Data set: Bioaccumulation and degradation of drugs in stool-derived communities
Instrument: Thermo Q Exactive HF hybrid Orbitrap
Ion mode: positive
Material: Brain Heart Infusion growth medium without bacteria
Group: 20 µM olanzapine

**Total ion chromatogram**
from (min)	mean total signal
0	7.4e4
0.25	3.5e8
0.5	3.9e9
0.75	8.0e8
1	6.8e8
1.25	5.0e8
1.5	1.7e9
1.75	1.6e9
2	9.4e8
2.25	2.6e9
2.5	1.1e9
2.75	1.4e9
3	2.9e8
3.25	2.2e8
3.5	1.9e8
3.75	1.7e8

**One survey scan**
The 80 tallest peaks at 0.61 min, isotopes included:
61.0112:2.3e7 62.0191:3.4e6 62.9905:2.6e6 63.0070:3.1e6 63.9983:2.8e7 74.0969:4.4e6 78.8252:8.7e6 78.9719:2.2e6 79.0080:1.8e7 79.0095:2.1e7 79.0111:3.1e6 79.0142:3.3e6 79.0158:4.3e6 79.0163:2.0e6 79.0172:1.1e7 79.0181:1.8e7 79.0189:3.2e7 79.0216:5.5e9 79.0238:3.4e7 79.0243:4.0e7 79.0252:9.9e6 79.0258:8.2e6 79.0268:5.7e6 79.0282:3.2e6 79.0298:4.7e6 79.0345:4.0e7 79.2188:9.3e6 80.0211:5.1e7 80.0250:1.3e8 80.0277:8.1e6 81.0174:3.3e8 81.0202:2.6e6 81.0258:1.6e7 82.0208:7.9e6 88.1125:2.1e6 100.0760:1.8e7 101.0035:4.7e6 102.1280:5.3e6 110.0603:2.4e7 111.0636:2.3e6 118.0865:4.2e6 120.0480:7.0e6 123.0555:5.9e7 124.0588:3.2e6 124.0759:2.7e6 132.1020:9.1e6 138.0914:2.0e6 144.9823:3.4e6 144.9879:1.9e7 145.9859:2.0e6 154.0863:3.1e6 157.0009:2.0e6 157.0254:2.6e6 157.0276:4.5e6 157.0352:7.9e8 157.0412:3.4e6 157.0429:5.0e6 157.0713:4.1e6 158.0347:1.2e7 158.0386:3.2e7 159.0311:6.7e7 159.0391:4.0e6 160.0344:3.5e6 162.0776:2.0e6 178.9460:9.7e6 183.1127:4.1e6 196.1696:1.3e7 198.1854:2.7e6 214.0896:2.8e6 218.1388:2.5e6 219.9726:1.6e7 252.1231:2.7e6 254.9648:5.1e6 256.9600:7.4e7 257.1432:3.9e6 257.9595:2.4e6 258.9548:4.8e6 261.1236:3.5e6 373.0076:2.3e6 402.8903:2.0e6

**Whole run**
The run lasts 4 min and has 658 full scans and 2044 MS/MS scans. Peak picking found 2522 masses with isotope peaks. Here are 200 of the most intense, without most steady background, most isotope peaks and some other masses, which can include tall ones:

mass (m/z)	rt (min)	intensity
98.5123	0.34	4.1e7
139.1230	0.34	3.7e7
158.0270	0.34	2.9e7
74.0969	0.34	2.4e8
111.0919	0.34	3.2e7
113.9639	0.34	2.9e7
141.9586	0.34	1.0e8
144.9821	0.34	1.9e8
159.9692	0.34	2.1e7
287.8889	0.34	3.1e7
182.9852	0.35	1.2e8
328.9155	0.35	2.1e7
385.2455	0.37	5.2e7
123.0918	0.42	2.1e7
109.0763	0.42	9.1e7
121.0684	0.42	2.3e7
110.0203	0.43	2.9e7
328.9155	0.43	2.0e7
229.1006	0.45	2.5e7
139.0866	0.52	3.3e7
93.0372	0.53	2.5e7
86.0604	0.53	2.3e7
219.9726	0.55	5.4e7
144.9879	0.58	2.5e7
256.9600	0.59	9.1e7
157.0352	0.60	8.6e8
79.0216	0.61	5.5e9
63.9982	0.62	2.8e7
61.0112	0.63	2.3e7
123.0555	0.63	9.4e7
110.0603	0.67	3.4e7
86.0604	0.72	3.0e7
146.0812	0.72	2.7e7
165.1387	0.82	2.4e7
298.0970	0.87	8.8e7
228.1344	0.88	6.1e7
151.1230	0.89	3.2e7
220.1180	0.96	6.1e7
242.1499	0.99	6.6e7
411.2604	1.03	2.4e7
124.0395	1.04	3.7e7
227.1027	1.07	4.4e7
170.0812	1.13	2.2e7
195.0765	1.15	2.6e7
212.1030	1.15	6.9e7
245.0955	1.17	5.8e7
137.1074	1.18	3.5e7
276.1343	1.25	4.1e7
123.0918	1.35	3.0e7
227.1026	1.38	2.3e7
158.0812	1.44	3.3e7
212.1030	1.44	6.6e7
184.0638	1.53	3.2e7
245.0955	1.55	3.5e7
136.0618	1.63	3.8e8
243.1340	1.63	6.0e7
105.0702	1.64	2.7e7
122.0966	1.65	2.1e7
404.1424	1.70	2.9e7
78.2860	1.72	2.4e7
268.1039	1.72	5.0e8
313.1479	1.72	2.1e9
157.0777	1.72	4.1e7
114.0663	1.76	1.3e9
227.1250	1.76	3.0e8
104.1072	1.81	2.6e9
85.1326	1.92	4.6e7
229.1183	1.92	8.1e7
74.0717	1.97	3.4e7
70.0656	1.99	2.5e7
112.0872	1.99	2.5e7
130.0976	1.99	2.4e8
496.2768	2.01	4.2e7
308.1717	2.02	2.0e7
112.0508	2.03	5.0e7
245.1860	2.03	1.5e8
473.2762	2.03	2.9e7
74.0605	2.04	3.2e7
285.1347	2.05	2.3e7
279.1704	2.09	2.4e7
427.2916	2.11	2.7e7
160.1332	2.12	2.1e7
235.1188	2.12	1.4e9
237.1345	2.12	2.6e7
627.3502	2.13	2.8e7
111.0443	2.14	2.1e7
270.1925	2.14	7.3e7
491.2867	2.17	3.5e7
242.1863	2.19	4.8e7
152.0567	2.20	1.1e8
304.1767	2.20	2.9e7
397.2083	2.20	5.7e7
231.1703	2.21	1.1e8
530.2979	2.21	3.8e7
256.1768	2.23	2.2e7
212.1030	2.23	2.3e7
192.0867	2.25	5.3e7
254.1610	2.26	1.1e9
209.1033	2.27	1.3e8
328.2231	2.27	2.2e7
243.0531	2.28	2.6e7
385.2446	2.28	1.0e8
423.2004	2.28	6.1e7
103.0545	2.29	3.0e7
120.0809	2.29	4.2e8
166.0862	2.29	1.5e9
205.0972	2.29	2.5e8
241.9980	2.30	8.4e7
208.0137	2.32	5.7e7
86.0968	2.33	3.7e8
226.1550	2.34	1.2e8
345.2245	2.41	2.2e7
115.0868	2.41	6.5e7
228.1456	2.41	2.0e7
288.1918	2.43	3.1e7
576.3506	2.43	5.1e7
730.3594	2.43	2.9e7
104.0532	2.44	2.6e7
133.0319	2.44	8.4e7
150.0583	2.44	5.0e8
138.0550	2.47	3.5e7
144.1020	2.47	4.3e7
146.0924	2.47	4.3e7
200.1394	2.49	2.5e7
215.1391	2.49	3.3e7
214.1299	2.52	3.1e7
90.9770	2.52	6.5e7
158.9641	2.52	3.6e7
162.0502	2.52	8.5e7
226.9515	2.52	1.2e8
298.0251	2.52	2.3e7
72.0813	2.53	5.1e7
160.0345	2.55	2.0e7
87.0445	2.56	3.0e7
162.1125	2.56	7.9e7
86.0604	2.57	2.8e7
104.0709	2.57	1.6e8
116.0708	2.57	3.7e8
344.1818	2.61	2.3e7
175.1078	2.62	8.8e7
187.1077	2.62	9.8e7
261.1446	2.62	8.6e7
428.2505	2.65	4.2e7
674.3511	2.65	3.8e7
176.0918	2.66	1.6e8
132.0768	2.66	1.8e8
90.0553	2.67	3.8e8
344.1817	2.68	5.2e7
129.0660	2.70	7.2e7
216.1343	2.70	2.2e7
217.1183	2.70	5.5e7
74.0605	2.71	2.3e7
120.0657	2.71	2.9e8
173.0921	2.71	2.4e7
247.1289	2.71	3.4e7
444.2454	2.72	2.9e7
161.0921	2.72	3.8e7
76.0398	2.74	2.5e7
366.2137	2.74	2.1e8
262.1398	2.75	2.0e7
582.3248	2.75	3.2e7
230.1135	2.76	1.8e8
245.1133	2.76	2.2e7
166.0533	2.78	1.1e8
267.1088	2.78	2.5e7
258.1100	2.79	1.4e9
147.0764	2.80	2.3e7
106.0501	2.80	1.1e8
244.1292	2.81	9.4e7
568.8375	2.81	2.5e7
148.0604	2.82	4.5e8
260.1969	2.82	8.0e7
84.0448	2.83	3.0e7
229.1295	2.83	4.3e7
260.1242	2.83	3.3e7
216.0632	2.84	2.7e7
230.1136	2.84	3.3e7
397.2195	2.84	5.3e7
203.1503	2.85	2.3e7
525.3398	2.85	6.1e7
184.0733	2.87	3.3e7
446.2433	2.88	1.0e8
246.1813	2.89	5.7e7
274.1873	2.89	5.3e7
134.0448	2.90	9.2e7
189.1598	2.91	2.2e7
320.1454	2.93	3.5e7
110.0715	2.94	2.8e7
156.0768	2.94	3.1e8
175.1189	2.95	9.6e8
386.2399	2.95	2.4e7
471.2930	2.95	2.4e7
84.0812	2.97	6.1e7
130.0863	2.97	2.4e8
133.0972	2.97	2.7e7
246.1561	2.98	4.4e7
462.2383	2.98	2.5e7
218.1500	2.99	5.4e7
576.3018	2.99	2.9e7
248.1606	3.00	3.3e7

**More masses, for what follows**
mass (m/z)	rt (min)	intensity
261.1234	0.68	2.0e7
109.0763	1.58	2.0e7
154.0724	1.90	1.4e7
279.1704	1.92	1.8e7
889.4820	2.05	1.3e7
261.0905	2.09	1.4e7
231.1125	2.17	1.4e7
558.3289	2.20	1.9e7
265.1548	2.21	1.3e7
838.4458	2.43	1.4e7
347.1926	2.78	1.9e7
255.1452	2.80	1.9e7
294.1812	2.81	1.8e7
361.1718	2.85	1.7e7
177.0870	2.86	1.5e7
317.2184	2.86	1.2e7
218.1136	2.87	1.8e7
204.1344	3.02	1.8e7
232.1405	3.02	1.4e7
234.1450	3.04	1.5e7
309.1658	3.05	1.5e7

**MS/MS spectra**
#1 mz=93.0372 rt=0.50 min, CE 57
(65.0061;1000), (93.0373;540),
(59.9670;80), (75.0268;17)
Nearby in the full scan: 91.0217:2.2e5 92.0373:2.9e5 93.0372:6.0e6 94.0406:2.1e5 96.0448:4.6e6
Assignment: [M+H]+ of C3H8OS; best candidate, uncertain: 1-methylsulfinylethane, CCS(C)=O.
Fragment ions: 93.0373: C3H9OS+ (precursor); 65.0061: CH5OS+ loss of C2H4
Possible structures for C3H8OS [M+H]+ (probability): 1-methylsulfinylethane, CCS(C)=O: 0.51; none of these: 0.49

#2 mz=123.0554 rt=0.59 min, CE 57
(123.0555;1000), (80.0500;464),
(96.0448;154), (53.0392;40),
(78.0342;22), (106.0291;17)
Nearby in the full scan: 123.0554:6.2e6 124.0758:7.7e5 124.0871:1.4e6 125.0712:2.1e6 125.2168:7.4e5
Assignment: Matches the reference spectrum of Nicotinamide. Formula C6H6N2O, ion [M+H]+, structure NC(=O)c1cccnc1. (Organoheterocyclic compounds > Pyridines and derivatives).
Fragment ions: 123.0555: C6H7N2O+ (precursor); 106.0291: C6H4NO+ loss of NH3; 96.0448: C5H6NO+ loss of HCN; 80.0500: C5H6N+ loss of HNCO; 78.0342: C5H4N+ loss of CH3NO; 53.0392: C4H5+ loss of C2H2N2O

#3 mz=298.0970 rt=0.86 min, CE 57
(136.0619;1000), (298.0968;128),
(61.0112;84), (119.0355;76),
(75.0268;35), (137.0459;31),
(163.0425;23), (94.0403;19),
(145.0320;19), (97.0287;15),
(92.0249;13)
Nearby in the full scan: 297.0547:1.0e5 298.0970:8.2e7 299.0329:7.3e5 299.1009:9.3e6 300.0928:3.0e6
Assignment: Level 2: 5'-methylthioadenosine | C11H15N5O3S | [M+H]+ | CSCC1OC(n2cnc3c(N)ncnc32)C(O)C1O. (Nucleosides, nucleotides, and analogues / 5-deoxyribonucleosides).
Fragment ions: 298.0968: C11H16N5O3S+ (precursor); 137.0459: C5H5N4O+; 136.0619: C5H6N5+ protonated adenine; 119.0355: C5H3N4+; 97.0287: C5H5O2+; 94.0403: C4H4N3+; 75.0268: C3H7S+; 61.0112: C2H5S+

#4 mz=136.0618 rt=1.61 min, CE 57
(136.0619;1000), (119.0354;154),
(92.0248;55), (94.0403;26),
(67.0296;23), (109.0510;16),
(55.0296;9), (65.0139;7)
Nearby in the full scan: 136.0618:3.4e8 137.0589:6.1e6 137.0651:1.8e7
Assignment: [M+H]+ of Adenine (C5H5N5); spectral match. Nc1nc[nH]c2ncnc1-2. (Organoheterocyclic compounds > Imidazopyrimidines).
Fragment ions: 136.0619: C5H6N5+ (precursor); 119.0354: C5H3N4+ loss of NH3; 109.0510: C4H5N4+ loss of HCN; 94.0403: C4H4N3+ loss of CH2N2; 92.0248: C4H2N3+ loss of CH4N2; 67.0296: C3H3N2+ loss of C2H3N3; 65.0139: C3HN2+ loss of C2H5N3; 55.0296: C2H3N2+ loss of C3H3N3

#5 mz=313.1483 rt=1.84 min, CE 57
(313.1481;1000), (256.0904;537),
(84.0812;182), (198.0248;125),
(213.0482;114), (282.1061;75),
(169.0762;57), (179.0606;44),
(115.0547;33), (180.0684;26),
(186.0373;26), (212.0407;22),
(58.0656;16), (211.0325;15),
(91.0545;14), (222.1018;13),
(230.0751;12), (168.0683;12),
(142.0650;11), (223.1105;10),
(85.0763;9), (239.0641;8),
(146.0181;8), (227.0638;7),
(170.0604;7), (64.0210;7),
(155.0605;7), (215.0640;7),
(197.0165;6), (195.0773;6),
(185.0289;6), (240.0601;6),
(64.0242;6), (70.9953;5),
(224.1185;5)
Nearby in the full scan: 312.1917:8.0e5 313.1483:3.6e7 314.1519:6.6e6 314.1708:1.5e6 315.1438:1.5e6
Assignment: C17H20N4S, seen as [M+H]+. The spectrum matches olanzapine, Cc1cc2c(s1)Nc1ccccc1N=C2N1CCN(C)CC1 (MSI level 2). Alternative with the same formula: Cc1cc2c(s1)=Nc1ccccc1NC=2N1CCN(C)CC1. Compound class: Benzodiazepines.
Fragment ions: 313.1481: C17H21N4S+ (precursor); 282.1061: C16H16N3S+ loss of CH5N; 256.0904: C14H14N3S+ loss of C3H7N; 240.0601: C13H10N3S+ loss of C4H11N; 239.0641: C14H11N2S+ loss of C3H10N2; 230.0751: C12H12N3S+ loss of C5H9N; 227.0638: C13H11N2S+ loss of C4H10N2; 224.1185: C14H14N3+ loss of C3H7NS; 215.0640: C12H11N2S+ loss of C5H10N2; 213.0482: C12H9N2S+; 198.0248: C11H6N2S+•; 186.0373: C11H8NS+; 179.0606: C12H7N2+; 169.0762: C11H9N2+; 155.0605: C10H7N2+; 85.0763: C4H9N2+; 84.0812: C5H10N+; 58.0656: C3H8N+

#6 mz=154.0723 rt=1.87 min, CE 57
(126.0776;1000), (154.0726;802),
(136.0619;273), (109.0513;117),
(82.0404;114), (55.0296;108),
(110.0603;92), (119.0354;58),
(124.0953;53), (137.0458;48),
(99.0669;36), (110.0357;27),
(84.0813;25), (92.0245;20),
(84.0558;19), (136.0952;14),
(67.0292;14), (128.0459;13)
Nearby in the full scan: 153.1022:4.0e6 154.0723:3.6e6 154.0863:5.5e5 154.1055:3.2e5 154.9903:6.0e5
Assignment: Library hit: Nc1ncnc(N)c1NC=O; C5H7N5O; [M+H]+. Compound class: Organoheterocyclic compounds > Diazines.
Fragment ions: 154.0726: C5H8N5O+ (precursor); 137.0458: C5H5N4O+ loss of NH3; 136.0619: C5H6N5+ loss of H2O; 119.0354: C5H3N4+ loss of H2O + NH3; 110.0357: C4H4N3O+ loss of CH4N2; 109.0513: C4H5N4+ loss of CH3NO; 92.0245: C4H2N3+ loss of CH6N2O; 84.0558: C3H6N3+ loss of C2H2N2O; 82.0404: C3H4N3+ loss of C2H4N2O; 67.0292: C3H3N2+ loss of C2H5N3O; 55.0296: C2H3N2+ loss of C3H5N3O

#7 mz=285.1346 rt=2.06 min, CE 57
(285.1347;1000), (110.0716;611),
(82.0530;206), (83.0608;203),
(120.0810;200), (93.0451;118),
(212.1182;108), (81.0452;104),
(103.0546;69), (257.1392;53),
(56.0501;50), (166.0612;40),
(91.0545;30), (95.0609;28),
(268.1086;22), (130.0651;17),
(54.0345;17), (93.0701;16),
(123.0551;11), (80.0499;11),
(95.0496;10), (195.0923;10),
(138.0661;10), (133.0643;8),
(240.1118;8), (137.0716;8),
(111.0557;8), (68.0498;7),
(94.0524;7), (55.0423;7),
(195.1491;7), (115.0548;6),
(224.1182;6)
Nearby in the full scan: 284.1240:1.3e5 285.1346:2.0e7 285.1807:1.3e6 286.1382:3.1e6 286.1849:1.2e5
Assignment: [M+H]+ of C15H16N4O2; a weak lead is CYCLO(-HIS-PHE), O=C1NC(Cc2cnc[nH]2)C(=O)NC1Cc1ccccc1 or something close to it. Class: Carboxylic acids and derivatives.
Fragment ions: 285.1347: C15H17N4O2+ (precursor); 212.1182: C13H14N3+ loss of C2H3NO2; 166.0612: C7H8N3O2+; 120.0810: C8H10N+; 110.0716: C5H8N3+; 103.0546: C8H7+; 95.0609: C5H7N2+; 93.0451: C5H5N2+; 91.0545: C7H7+; 83.0608: C4H7N2+; 81.0452: C4H5N2+; 56.0501: C3H6N+

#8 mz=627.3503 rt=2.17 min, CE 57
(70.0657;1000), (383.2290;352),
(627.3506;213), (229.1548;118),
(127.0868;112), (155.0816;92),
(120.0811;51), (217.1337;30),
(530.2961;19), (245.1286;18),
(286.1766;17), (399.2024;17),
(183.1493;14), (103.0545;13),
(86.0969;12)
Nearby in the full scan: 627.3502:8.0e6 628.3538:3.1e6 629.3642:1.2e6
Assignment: Likely Isoleucine, L-prolyl-phenylalanyl-prolylglycyl-prolyl-, CCC(C)C(NC(=O)C1CCCN1C(=O)CNC(=O)C1CCCN1C(=O)C(Cc1ccccc1)NC(=O)C1CCCN1)C(=O)O or a close isomer (C32H46N6O7, [M+H]+). Class: Polypeptides.
Fragment ions: 627.3506: C32H47N6O7+ (precursor); 383.2290: C18H31N4O5+; 229.1548: C11H21N2O3+; 155.0816: C7H11N2O2+; 127.0868: C6H11N2O+; 120.0811: C8H10N+; 70.0657: C4H8N+

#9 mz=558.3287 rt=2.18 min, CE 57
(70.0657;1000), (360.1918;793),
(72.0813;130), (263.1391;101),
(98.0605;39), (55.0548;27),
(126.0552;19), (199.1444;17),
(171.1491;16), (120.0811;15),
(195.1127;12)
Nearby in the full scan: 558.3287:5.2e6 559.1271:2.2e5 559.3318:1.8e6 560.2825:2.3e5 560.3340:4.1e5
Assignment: Likely CC(C)C(N)C(=O)NC(C(=O)N1CCCC1C(=O)N1CCCC1C(=O)NC(Cc1ccccc1)C(=O)O)C(C)C or a close isomer (C29H43N5O6, [M+H]+). Class: Polypeptides.
Fragment ions: 360.1918: C19H26N3O4+; 263.1391: C14H19N2O3+; 72.0813: C4H10N+; 70.0657: C4H8N+

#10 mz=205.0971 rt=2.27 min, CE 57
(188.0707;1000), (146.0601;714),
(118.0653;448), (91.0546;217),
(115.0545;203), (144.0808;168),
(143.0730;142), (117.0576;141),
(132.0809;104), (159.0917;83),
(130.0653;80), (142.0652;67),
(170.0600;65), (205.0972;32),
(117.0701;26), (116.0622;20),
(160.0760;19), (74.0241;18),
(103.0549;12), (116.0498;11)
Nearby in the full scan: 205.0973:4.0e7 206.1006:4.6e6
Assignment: [M+H]+ of Tryptophan (C11H12N2O2); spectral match. NC(Cc1c[nH]c2ccccc12)C(=O)O. Class: Organoheterocyclic compounds > Indoles and derivatives.
Fragment ions: 205.0972: C11H13N2O2+ (precursor); 188.0707: C11H10NO2+ loss of NH3; 170.0600: C11H8NO+ loss of H2O + NH3; 160.0760: C10H10NO+ loss of CH3NO; 159.0917: C10H11N2+ tryptophan immonium; 146.0601: C9H8NO+ loss of C2H5NO; 144.0808: C10H10N+ loss of CH3NO2; 143.0730: C10H9N+•; 142.0652: C10H8N+ loss of CH5NO2; 132.0809: C9H10N+ from *Cc1c[nH]c2ccccc12; 130.0653: C9H8N+ indolylmethyl (quinolinium); 118.0653: C8H8N+ from *c1c[nH]c2ccccc12; 117.0701: C9H9+ loss of C2H4N2O2; 117.0576: C8H7N+•; 115.0545: C9H7+ loss of C2H6N2O2; 91.0546: C7H7+; 74.0241: C2H4NO2+

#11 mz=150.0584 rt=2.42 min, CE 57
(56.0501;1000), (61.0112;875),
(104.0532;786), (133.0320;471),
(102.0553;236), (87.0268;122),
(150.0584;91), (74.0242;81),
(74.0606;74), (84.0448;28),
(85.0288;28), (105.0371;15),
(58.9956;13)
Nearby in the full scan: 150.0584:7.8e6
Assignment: Neutral formula C5H11NO2S ([M+H]+); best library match Methionine, SMILES CSCCC(N)C(=O)O. (Organic acids and derivatives / Carboxylic acids and derivatives).
Fragment ions: 150.0584: C5H12NO2S+ (precursor); 133.0320: C5H9O2S+ loss of NH3; 105.0371: C4H9OS+ loss of CH3NO; 104.0532: C4H10NS+ loss of CH2O2; 102.0553: C4H8NO2+ loss of CH4S; 87.0268: C4H7S+ loss of CH5NO2; 85.0288: C4H5O2+; 84.0448: C4H6NO+; 74.0606: C3H8NO+ loss of C2H4OS; 74.0242: C2H4NO2+ loss of C3H8S; 61.0112: C2H5S+ loss of C3H7NO2; 56.0501: C3H6N+ loss of C2H6O2S

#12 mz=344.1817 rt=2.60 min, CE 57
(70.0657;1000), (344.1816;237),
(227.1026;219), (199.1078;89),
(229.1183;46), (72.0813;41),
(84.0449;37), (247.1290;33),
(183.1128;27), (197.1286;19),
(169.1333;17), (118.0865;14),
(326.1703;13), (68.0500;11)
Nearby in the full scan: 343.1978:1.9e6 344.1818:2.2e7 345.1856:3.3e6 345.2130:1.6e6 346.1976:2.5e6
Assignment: Likely Pro-Glu-Val, CC(C)C(NC(=O)C(CCC(=O)O)NC(=O)C1CCCN1)C(=O)O or a close isomer (C15H25N3O6, [M+H]+). Class: Carboxylic acids and derivatives.
Fragment ions: 344.1816: C15H26N3O6+ (precursor); 229.1183: C10H17N2O4+; 227.1026: C10H15N2O4+; 199.1078: C9H15N2O3+; 72.0813: C4H10N+; 70.0657: C4H8N+

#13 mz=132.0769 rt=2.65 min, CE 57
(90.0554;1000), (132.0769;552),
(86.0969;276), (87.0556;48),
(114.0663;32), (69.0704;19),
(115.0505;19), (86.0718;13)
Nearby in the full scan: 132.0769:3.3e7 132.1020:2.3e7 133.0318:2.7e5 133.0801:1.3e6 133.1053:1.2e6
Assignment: [M+H]+ of C4H9N3O2, probably Creatine, CN(CC(=O)O)C(=N)N. Class: Carboxylic acids and derivatives.
Fragment ions: 132.0769: C4H10N3O2+ (precursor); 90.0554: C3H8NO2+ loss of CH2N2; 87.0556: C3H7N2O+ loss of CH3NO
Possible structures for C4H9N3O2 [M+H]+ (probability): Creatine, CN(CC(=O)O)C(=N)N: 0.89; none of these: 0.11

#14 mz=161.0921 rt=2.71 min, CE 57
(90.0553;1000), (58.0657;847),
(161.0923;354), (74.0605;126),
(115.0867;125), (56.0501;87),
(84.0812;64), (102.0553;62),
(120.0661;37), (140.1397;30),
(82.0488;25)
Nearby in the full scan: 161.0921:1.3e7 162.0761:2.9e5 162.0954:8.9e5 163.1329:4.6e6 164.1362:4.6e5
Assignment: Likely alanyl-L-alanine, CC(N)C(=O)NC(C)C(=O)O or a close isomer (C6H12N2O3, [M+H]+). Class: Carboxylic acids and derivatives.
Fragment ions: 161.0923: C6H13N2O3+ (precursor); 115.0867: C5H11N2O+ loss of CH2O2; 102.0553: C4H8NO2+ loss of C2H5NO; 90.0553: C3H8NO2+ loss of C3H5NO; 84.0812: C5H10N+ loss of CH3NO3; 74.0605: C3H8NO+ loss of C3H5NO2; 58.0657: C3H8N+; 56.0501: C3H6N+

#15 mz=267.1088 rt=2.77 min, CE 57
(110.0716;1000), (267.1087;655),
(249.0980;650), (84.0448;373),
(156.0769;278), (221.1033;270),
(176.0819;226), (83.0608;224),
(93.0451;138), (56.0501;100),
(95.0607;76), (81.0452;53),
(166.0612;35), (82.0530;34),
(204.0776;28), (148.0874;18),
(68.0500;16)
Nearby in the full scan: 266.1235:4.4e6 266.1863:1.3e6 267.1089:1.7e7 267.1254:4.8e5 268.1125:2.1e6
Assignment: [M+H]+ of C11H14N4O4; a weak lead is O=C1CCC(C(=O)NC(Cc2cnc[nH]2)C(=O)O)N1 or something close to it. Class: Carboxylic acids and derivatives.
Fragment ions: 267.1087: C11H15N4O4+ (precursor); 249.0980: C11H13N4O3+ loss of H2O; 221.1033: C10H13N4O2+ loss of CH2O2; 176.0819: C9H10N3O+ loss of C2H5NO3; 156.0769: C6H10N3O2+; 110.0716: C5H8N3+; 95.0607: C5H7N2+; 93.0451: C5H5N2+; 84.0448: C4H6NO+; 83.0608: C4H7N2+; 81.0452: C4H5N2+; 56.0501: C3H6N+

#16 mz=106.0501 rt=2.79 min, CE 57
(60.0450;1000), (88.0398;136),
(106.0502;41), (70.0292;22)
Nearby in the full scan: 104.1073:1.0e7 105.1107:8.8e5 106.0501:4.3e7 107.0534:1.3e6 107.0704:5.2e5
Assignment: [M+H]+ of C3H7NO3: SERINE, NC(CO)C(=O)O. Class: Carboxylic acids and derivatives.
Fragment ions: 106.0502: C3H8NO3+ (precursor); 88.0398: C3H6NO2+ loss of H2O; 60.0450: C2H6NO+ loss of CH2O2
Possible structures for C3H7NO3 [M+H]+ (probability): SERINE, NC(CO)C(=O)O: 0.92; none of these: 0.08

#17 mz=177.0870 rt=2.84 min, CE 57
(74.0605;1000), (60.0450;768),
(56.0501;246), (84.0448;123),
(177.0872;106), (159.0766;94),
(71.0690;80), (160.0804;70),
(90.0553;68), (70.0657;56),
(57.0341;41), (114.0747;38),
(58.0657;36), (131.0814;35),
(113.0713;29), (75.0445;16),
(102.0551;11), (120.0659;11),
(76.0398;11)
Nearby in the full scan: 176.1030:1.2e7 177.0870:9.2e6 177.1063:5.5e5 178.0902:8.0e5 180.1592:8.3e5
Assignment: [M+H]+ of C6H12N2O4; a weak lead is H-ser-ala-oh, CC(NC(=O)C(N)CO)C(=O)O or something close to it. Class: Carboxylic acids and derivatives.
Fragment ions: 177.0872: C6H13N2O4+ (precursor); 159.0766: C6H11N2O3+ loss of H2O; 90.0553: C3H8NO2+ loss of C3H5NO2; 84.0448: C4H6NO+ loss of C2H7NO3; 74.0605: C3H8NO+; 70.0657: C4H8N+; 60.0450: C2H6NO+; 57.0341: C3H5O+; 56.0501: C3H6N+

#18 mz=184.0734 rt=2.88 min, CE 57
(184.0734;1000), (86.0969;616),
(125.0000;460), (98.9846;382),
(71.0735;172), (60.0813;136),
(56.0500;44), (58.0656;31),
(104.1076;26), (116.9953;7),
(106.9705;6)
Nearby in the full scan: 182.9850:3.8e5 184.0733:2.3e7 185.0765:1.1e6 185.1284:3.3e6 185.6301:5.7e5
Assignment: Phosphocholine, C5H15NO4P, [M]+, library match (level 2). SMILES C[N+](C)(C)CCOP(=O)(O)O. Compound class: Organonitrogen compounds.
Fragment ions: 184.0734: C5H15NO4P+ (precursor); 125.0000: C2H6O4P+ loss of C3H9N; 104.1076: C5H14NO+ choline; 98.9846: H4O4P+ loss of C5H11N; 86.0969: C5H12N+ loss of H3PO4; 60.0813: C3H10N+ protonated trimethylamine; 58.0656: C3H8N+ dimethyliminium; 56.0500: C3H6N+

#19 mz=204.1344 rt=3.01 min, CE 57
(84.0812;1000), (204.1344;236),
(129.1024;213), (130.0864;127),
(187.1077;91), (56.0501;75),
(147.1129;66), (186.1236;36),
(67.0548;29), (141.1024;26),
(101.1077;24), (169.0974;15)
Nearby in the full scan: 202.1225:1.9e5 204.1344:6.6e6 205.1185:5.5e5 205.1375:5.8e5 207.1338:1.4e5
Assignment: [M+H]+ of C8H17N3O3; a weak lead is GK dipeptide, NCCCCC(NC(=O)CN)C(=O)O or something close to it. Class: Carboxylic acids and derivatives.
Fragment ions: 204.1344: C8H18N3O3+ (precursor); 187.1077: C8H15N2O3+ loss of NH3; 147.1129: C6H15N2O2+ loss of C2H3NO; 130.0864: C6H12NO2+ loss of C2H6N2O; 129.1024: C6H13N2O+ loss of C2H5NO2; 84.0812: C5H10N+; 56.0501: C3H6N+

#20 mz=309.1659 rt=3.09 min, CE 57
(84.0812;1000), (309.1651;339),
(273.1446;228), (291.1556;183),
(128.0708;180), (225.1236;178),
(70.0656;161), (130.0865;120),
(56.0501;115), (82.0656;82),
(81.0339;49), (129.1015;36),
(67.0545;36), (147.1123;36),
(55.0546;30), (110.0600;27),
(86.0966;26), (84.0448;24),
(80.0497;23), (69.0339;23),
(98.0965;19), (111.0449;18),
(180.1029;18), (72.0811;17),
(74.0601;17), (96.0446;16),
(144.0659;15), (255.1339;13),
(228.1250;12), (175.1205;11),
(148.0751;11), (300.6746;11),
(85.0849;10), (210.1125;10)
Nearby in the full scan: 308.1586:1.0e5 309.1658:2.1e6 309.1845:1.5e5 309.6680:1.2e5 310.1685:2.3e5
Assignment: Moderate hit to fructosyl-lysine, NC(CCCCNCC(=O)C(O)C(O)C(O)CO)C(=O)O; C12H24N2O7 as [M+H]+. The formula is firmer than the structure. Belongs to Carboxylic acids and derivatives.
Fragment ions: 309.1651: C12H25N2O7+ (precursor); 291.1556: C12H23N2O6+ loss of H2O; 273.1446: C12H21N2O5+ loss of 2 H2O; 255.1339: C12H19N2O4+ loss of 3 H2O; 225.1236: C11H17N2O3+; 180.1029: C10H14NO2+; 147.1123: C6H15N2O2+; 144.0659: C6H10NO3+; 130.0865: C6H12NO2+; 128.0708: C6H10NO2+; 111.0449: C6H7O2+; 110.0600: C6H8NO+; 98.0965: C6H12N+; 96.0446: C5H6NO+; 84.0812: C5H10N+; 82.0656: C5H8N+; 81.0339: C5H5O+; 80.0497: C5H6N+; 70.0656: C4H8N+; 69.0339: C4H5O+; 67.0545: C5H7+; 56.0501: C3H6N+; 55.0546: C4H7+

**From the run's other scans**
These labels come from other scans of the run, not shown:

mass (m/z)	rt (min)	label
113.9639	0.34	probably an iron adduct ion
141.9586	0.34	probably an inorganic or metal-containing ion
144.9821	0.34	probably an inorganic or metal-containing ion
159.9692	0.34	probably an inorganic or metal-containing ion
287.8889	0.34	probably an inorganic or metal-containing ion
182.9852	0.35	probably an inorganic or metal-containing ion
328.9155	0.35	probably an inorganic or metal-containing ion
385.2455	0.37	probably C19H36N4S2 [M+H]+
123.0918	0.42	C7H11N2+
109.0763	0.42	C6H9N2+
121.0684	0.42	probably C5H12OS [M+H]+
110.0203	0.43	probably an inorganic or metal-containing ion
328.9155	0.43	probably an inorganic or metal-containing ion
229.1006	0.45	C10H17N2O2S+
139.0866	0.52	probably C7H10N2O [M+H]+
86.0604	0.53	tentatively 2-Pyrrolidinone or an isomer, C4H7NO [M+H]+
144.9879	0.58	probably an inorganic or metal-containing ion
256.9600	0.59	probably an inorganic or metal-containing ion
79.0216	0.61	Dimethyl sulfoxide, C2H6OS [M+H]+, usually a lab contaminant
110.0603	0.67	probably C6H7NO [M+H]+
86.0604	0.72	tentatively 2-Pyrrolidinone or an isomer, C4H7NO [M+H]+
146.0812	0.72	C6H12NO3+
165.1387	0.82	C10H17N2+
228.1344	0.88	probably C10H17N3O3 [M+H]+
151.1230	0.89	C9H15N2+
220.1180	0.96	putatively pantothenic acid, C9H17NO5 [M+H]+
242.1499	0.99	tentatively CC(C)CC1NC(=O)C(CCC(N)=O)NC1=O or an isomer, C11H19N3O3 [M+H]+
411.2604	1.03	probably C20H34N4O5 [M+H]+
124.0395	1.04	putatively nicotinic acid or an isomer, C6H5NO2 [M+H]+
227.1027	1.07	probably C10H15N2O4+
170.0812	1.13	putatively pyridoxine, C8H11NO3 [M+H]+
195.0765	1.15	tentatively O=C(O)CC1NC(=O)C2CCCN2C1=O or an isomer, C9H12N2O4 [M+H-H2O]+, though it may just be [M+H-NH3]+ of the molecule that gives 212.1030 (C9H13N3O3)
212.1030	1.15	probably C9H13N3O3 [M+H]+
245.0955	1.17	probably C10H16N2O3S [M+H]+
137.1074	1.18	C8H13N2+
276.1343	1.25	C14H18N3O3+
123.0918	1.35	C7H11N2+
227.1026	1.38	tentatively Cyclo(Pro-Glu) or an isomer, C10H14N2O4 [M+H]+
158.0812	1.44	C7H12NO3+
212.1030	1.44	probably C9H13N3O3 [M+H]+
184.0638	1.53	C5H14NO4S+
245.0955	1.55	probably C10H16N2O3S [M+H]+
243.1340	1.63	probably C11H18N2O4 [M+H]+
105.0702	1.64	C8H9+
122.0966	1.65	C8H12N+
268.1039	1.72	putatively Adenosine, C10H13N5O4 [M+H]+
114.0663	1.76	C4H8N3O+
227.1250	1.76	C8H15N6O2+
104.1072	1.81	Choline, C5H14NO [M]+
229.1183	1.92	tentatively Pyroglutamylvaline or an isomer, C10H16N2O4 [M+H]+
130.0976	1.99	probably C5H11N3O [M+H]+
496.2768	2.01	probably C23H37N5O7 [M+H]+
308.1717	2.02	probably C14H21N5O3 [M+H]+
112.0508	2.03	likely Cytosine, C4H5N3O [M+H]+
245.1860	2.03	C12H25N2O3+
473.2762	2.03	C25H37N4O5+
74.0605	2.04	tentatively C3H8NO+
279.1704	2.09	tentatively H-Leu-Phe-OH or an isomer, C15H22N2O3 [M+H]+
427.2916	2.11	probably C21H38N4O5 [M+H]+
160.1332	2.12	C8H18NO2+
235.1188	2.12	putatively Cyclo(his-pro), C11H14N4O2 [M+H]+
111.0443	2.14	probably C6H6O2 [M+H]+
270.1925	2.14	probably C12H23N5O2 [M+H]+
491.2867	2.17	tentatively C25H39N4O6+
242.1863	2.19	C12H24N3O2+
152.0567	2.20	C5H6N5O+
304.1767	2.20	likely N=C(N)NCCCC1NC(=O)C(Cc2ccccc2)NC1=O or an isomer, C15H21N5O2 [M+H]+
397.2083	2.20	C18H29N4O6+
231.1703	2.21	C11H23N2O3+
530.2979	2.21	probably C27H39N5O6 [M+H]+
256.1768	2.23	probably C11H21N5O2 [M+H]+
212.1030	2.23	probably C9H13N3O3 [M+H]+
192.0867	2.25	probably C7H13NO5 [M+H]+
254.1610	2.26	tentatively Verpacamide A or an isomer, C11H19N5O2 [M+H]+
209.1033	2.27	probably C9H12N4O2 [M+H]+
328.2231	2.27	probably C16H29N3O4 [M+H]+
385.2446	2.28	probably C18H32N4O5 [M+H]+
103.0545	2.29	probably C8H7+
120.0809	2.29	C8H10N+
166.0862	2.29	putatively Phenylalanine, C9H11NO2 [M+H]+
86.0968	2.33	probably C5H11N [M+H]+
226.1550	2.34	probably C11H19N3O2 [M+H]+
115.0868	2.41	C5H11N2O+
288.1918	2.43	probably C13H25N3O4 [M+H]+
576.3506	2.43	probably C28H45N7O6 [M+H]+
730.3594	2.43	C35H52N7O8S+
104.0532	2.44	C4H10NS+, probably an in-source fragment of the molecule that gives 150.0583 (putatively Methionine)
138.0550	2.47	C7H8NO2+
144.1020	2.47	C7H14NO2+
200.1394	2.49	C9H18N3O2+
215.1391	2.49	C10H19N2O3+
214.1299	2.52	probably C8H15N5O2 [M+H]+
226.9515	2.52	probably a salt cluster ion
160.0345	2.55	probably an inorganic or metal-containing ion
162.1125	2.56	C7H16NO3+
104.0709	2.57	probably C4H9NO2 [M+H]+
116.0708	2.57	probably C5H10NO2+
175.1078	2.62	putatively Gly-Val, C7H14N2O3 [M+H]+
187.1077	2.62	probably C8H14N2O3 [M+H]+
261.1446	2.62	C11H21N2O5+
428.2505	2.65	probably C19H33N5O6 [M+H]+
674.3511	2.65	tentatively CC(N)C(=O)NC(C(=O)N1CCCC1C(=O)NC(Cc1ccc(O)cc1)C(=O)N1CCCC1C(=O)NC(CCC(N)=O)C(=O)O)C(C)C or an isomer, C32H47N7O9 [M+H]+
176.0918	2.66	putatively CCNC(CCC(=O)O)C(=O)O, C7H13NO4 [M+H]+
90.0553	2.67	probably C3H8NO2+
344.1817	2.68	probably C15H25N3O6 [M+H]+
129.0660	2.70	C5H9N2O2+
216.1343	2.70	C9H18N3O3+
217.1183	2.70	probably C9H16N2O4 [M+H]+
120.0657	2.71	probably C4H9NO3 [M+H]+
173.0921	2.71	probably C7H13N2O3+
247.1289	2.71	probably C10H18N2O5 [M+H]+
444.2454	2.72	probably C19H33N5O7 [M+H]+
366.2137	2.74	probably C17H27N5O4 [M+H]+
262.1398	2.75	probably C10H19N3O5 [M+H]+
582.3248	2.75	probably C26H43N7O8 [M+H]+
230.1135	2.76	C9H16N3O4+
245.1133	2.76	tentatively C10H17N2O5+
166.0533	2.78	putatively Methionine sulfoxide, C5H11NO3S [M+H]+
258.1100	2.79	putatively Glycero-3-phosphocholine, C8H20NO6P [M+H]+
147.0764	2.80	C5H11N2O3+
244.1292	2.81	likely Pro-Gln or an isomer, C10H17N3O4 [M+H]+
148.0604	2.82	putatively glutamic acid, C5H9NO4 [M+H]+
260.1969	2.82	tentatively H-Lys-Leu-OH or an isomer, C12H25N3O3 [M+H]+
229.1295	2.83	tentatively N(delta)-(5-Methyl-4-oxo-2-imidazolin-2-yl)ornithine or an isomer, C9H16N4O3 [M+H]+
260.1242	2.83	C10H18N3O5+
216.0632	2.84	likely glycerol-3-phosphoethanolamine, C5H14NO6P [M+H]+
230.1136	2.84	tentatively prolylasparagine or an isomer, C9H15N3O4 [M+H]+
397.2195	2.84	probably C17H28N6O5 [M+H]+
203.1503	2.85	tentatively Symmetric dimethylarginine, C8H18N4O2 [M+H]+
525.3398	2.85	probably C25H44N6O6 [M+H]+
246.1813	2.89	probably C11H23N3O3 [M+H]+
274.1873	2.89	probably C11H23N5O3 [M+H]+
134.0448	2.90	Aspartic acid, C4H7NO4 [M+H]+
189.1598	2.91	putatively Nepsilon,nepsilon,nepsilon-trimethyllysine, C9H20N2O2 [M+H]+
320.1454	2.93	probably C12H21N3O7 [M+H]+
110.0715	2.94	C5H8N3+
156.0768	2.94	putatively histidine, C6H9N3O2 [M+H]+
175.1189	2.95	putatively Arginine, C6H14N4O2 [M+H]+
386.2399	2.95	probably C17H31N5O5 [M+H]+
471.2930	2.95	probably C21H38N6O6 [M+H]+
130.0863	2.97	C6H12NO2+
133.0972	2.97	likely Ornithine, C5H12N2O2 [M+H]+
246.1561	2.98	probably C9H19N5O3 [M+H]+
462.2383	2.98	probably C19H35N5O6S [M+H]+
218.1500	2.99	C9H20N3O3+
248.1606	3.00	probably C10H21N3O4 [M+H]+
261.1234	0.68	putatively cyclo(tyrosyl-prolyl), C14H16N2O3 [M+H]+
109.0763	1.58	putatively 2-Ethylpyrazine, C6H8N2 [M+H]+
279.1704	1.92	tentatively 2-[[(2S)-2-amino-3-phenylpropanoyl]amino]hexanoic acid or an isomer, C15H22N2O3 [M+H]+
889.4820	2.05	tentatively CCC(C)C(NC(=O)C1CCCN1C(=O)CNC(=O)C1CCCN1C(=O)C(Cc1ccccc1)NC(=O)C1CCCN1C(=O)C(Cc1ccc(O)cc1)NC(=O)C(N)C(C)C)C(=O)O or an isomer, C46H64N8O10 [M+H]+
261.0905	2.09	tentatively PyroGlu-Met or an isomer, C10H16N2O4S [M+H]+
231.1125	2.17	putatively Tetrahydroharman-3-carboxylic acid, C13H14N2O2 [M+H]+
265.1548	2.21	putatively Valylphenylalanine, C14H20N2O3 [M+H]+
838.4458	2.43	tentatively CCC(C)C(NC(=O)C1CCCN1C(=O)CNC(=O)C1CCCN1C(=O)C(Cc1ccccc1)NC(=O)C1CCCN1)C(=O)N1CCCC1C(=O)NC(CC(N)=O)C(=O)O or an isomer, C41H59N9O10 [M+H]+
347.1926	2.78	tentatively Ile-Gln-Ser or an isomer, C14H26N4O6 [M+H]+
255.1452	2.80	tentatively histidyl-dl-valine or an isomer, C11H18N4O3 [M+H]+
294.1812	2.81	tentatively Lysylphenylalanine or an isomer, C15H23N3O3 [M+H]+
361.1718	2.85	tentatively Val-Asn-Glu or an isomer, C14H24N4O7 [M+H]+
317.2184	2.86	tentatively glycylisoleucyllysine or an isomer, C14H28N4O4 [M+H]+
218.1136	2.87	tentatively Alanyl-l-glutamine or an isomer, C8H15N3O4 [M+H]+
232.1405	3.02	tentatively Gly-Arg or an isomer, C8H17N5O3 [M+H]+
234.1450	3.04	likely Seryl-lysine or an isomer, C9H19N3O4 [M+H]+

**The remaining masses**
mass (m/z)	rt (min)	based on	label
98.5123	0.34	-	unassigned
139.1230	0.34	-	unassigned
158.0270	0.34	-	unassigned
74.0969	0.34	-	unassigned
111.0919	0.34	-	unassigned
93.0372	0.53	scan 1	tentatively 1-methylsulfinylethane, C3H8OS [M+H]+
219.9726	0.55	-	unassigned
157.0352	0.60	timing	probably [2M+H]+ of the molecule that gives 79.0216 (Dimethyl sulfoxide), usually a lab contaminant
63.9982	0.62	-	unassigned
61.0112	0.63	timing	probably [M+H-H2O]+ of the molecule that gives 79.0216 (Dimethyl sulfoxide), usually a lab contaminant
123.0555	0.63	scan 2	putatively Nicotinamide, C6H6N2O [M+H]+
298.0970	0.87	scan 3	putatively 5'-methylthioadenosine, C11H15N5O3S [M+H]+
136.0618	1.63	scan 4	putatively Adenine, C5H5N5 [M+H]+
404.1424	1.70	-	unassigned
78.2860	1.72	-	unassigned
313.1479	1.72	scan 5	putatively olanzapine or an isomer, C17H20N4S [M+H]+
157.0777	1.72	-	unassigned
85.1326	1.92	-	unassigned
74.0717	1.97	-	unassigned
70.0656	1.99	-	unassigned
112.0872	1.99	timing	probably [M+H-H2O]+ of the molecule that gives 130.0976 (C5H11N3O)
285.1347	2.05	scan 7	tentatively CYCLO(-HIS-PHE) or an isomer, C15H16N4O2 [M+H]+
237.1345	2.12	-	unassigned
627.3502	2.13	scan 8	likely Isoleucine, L-prolyl-phenylalanyl-prolylglycyl-prolyl- or an isomer, C32H46N6O7 [M+H]+
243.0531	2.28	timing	probably [M+K]+ of the molecule that gives 205.0972 (putatively Tryptophan)
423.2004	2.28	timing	probably [M+K]+ of the molecule that gives 385.2446 (C18H32N4O5)
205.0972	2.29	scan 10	putatively Tryptophan, C11H12N2O2 [M+H]+
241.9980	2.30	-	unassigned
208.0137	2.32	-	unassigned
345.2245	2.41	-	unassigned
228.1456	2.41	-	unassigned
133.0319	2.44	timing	probably [M+H-NH3]+ of the molecule that gives 150.0583 (putatively Methionine)
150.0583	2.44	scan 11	putatively Methionine, C5H11NO2S [M+H]+
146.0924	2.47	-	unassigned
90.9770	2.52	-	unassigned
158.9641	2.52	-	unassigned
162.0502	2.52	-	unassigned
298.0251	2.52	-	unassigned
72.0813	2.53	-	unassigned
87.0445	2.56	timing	probably [M+H-NH3]+ of the molecule that gives 104.0709 (C4H9NO2)
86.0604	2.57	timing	probably [M+H-H2O]+ of the molecule that gives 104.0709 (C4H9NO2)
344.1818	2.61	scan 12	likely Pro-Glu-Val or an isomer, C15H25N3O6 [M+H]+
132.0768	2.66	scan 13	likely Creatine, C4H9N3O2 [M+H]+
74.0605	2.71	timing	probably an in-source fragment of the molecule that gives 161.0921 (likely alanyl-L-alanine or an isomer)
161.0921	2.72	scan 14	likely alanyl-L-alanine or an isomer, C6H12N2O3 [M+H]+
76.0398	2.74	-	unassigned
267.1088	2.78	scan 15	tentatively O=C1CCC(C(=O)NC(Cc2cnc[nH]2)C(=O)O)N1 or an isomer, C11H14N4O4 [M+H]+
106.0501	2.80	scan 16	SERINE, C3H7NO3 [M+H]+
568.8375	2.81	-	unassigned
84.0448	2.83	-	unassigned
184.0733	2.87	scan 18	putatively Phosphocholine, C5H15NO4P [M]+
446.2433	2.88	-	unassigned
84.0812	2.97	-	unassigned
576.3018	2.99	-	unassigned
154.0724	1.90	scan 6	putatively Nc1ncnc(N)c1NC=O, C5H7N5O [M+H]+
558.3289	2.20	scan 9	likely CC(C)C(N)C(=O)NC(C(=O)N1CCCC1C(=O)N1CCCC1C(=O)NC(Cc1ccccc1)C(=O)O)C(C)C or an isomer, C29H43N5O6 [M+H]+
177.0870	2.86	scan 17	tentatively H-ser-ala-oh or an isomer, C6H12N2O4 [M+H]+
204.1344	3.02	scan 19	tentatively GK dipeptide or an isomer, C8H17N3O3 [M+H]+
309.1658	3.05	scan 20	tentatively fructosyl-lysine or an isomer, C12H24N2O7 [M+H]+

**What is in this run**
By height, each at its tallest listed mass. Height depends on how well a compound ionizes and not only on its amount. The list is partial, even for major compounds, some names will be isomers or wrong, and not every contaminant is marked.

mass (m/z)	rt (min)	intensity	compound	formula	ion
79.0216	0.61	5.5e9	Dimethyl sulfoxide, usually a lab contaminant	C2H6OS	[M+H]+
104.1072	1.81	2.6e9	Choline	C5H14NO	[M]+
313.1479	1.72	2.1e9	putatively olanzapine or an isomer	C17H20N4S	[M+H]+
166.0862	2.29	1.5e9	putatively Phenylalanine	C9H11NO2	[M+H]+
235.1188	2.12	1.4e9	putatively Cyclo(his-pro)	C11H14N4O2	[M+H]+
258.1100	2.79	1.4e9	putatively Glycero-3-phosphocholine	C8H20NO6P	[M+H]+
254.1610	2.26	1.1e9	tentatively Verpacamide A or an isomer	C11H19N5O2	[M+H]+
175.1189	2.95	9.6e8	putatively Arginine	C6H14N4O2	[M+H]+
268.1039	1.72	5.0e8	putatively Adenosine	C10H13N5O4	[M+H]+
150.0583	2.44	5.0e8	putatively Methionine	C5H11NO2S	[M+H]+
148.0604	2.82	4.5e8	putatively glutamic acid	C5H9NO4	[M+H]+
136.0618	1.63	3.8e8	putatively Adenine	C5H5N5	[M+H]+
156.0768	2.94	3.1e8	putatively histidine	C6H9N3O2	[M+H]+
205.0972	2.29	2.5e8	putatively Tryptophan	C11H12N2O2	[M+H]+
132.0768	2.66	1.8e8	likely Creatine	C4H9N3O2	[M+H]+
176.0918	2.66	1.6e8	putatively CCNC(CCC(=O)O)C(=O)O	C7H13NO4	[M+H]+
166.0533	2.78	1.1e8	putatively Methionine sulfoxide	C5H11NO3S	[M+H]+
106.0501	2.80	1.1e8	SERINE	C3H7NO3	[M+H]+
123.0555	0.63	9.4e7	putatively Nicotinamide	C6H6N2O	[M+H]+
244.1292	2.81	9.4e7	likely Pro-Gln or an isomer	C10H17N3O4	[M+H]+
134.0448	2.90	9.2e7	Aspartic acid	C4H7NO4	[M+H]+
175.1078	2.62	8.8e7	putatively Gly-Val	C7H14N2O3	[M+H]+
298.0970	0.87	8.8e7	putatively 5'-methylthioadenosine	C11H15N5O3S	[M+H]+
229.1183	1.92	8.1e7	tentatively Pyroglutamylvaline or an isomer	C10H16N2O4	[M+H]+
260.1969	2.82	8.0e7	tentatively H-Lys-Leu-OH or an isomer	C12H25N3O3	[M+H]+
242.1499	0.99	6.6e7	tentatively CC(C)CC1NC(=O)C(CCC(N)=O)NC1=O or an isomer	C11H19N3O3	[M+H]+
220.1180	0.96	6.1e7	putatively pantothenic acid	C9H17NO5	[M+H]+
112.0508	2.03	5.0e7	likely Cytosine	C4H5N3O	[M+H]+
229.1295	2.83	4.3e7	tentatively N(delta)-(5-Methyl-4-oxo-2-imidazolin-2-yl)ornithine or an isomer	C9H16N4O3	[M+H]+
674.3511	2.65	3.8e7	tentatively CC(N)C(=O)NC(C(=O)N1CCCC1C(=O)NC(Cc1ccc(O)cc1)C(=O)N1CCCC1C(=O)NC(CCC(N)=O)C(=O)O)C(C)C or an isomer	C32H47N7O9	[M+H]+
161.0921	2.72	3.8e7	likely alanyl-L-alanine or an isomer	C6H12N2O3	[M+H]+
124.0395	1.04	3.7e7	putatively nicotinic acid or an isomer	C6H5NO2	[M+H]+
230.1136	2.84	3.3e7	tentatively prolylasparagine or an isomer	C9H15N3O4	[M+H]+
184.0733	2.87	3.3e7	putatively Phosphocholine	C5H15NO4P	[M]+
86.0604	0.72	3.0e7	tentatively 2-Pyrrolidinone or an isomer	C4H7NO	[M+H]+
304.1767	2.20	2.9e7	likely N=C(N)NCCCC1NC(=O)C(Cc2ccccc2)NC1=O or an isomer	C15H21N5O2	[M+H]+
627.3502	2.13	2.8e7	likely Isoleucine, L-prolyl-phenylalanyl-prolylglycyl-prolyl- or an isomer	C32H46N6O7	[M+H]+
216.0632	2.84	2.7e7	likely glycerol-3-phosphoethanolamine	C5H14NO6P	[M+H]+
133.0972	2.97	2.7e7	likely Ornithine	C5H12N2O2	[M+H]+
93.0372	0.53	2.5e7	tentatively 1-methylsulfinylethane	C3H8OS	[M+H]+
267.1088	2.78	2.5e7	tentatively O=C1CCC(C(=O)NC(Cc2cnc[nH]2)C(=O)O)N1 or an isomer	C11H14N4O4	[M+H]+
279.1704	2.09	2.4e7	tentatively H-Leu-Phe-OH or an isomer	C15H22N2O3	[M+H]+
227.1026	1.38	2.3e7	tentatively Cyclo(Pro-Glu) or an isomer	C10H14N2O4	[M+H]+
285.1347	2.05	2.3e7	tentatively CYCLO(-HIS-PHE) or an isomer	C15H16N4O2	[M+H]+
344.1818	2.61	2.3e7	likely Pro-Glu-Val or an isomer	C15H25N3O6	[M+H]+
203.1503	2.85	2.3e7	tentatively Symmetric dimethylarginine	C8H18N4O2	[M+H]+
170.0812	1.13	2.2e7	putatively pyridoxine	C8H11NO3	[M+H]+
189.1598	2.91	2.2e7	putatively Nepsilon,nepsilon,nepsilon-trimethyllysine	C9H20N2O2	[M+H]+
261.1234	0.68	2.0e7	putatively cyclo(tyrosyl-prolyl)	C14H16N2O3	[M+H]+
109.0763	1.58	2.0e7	putatively 2-Ethylpyrazine	C6H8N2	[M+H]+
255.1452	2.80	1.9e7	tentatively histidyl-dl-valine or an isomer	C11H18N4O3	[M+H]+
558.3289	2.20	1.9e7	likely CC(C)C(N)C(=O)NC(C(=O)N1CCCC1C(=O)N1CCCC1C(=O)NC(Cc1ccccc1)C(=O)O)C(C)C or an isomer	C29H43N5O6	[M+H]+
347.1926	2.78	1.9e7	tentatively Ile-Gln-Ser or an isomer	C14H26N4O6	[M+H]+
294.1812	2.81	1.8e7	tentatively Lysylphenylalanine or an isomer	C15H23N3O3	[M+H]+
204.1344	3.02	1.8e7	tentatively GK dipeptide or an isomer	C8H17N3O3	[M+H]+
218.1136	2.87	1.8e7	tentatively Alanyl-l-glutamine or an isomer	C8H15N3O4	[M+H]+
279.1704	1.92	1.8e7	tentatively 2-[[(2S)-2-amino-3-phenylpropanoyl]amino]hexanoic acid or an isomer	C15H22N2O3	[M+H]+
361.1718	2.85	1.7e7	tentatively Val-Asn-Glu or an isomer	C14H24N4O7	[M+H]+
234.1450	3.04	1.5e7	likely Seryl-lysine or an isomer	C9H19N3O4	[M+H]+
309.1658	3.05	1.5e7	tentatively fructosyl-lysine or an isomer	C12H24N2O7	[M+H]+
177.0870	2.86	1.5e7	tentatively H-ser-ala-oh or an isomer	C6H12N2O4	[M+H]+
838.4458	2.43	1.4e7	tentatively CCC(C)C(NC(=O)C1CCCN1C(=O)CNC(=O)C1CCCN1C(=O)C(Cc1ccccc1)NC(=O)C1CCCN1)C(=O)N1CCCC1C(=O)NC(CC(N)=O)C(=O)O or an isomer	C41H59N9O10	[M+H]+
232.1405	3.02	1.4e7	tentatively Gly-Arg or an isomer	C8H17N5O3	[M+H]+
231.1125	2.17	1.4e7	putatively Tetrahydroharman-3-carboxylic acid	C13H14N2O2	[M+H]+
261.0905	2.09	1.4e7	tentatively PyroGlu-Met or an isomer	C10H16N2O4S	[M+H]+
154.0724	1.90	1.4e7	putatively Nc1ncnc(N)c1NC=O	C5H7N5O	[M+H]+
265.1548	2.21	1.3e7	putatively Valylphenylalanine	C14H20N2O3	[M+H]+
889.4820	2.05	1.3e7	tentatively CCC(C)C(NC(=O)C1CCCN1C(=O)CNC(=O)C1CCCN1C(=O)C(Cc1ccccc1)NC(=O)C1CCCN1C(=O)C(Cc1ccc(O)cc1)NC(=O)C(N)C(C)C)C(=O)O or an isomer	C46H64N8O10	[M+H]+
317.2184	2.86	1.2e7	tentatively glycylisoleucyllysine or an isomer	C14H28N4O4	[M+H]+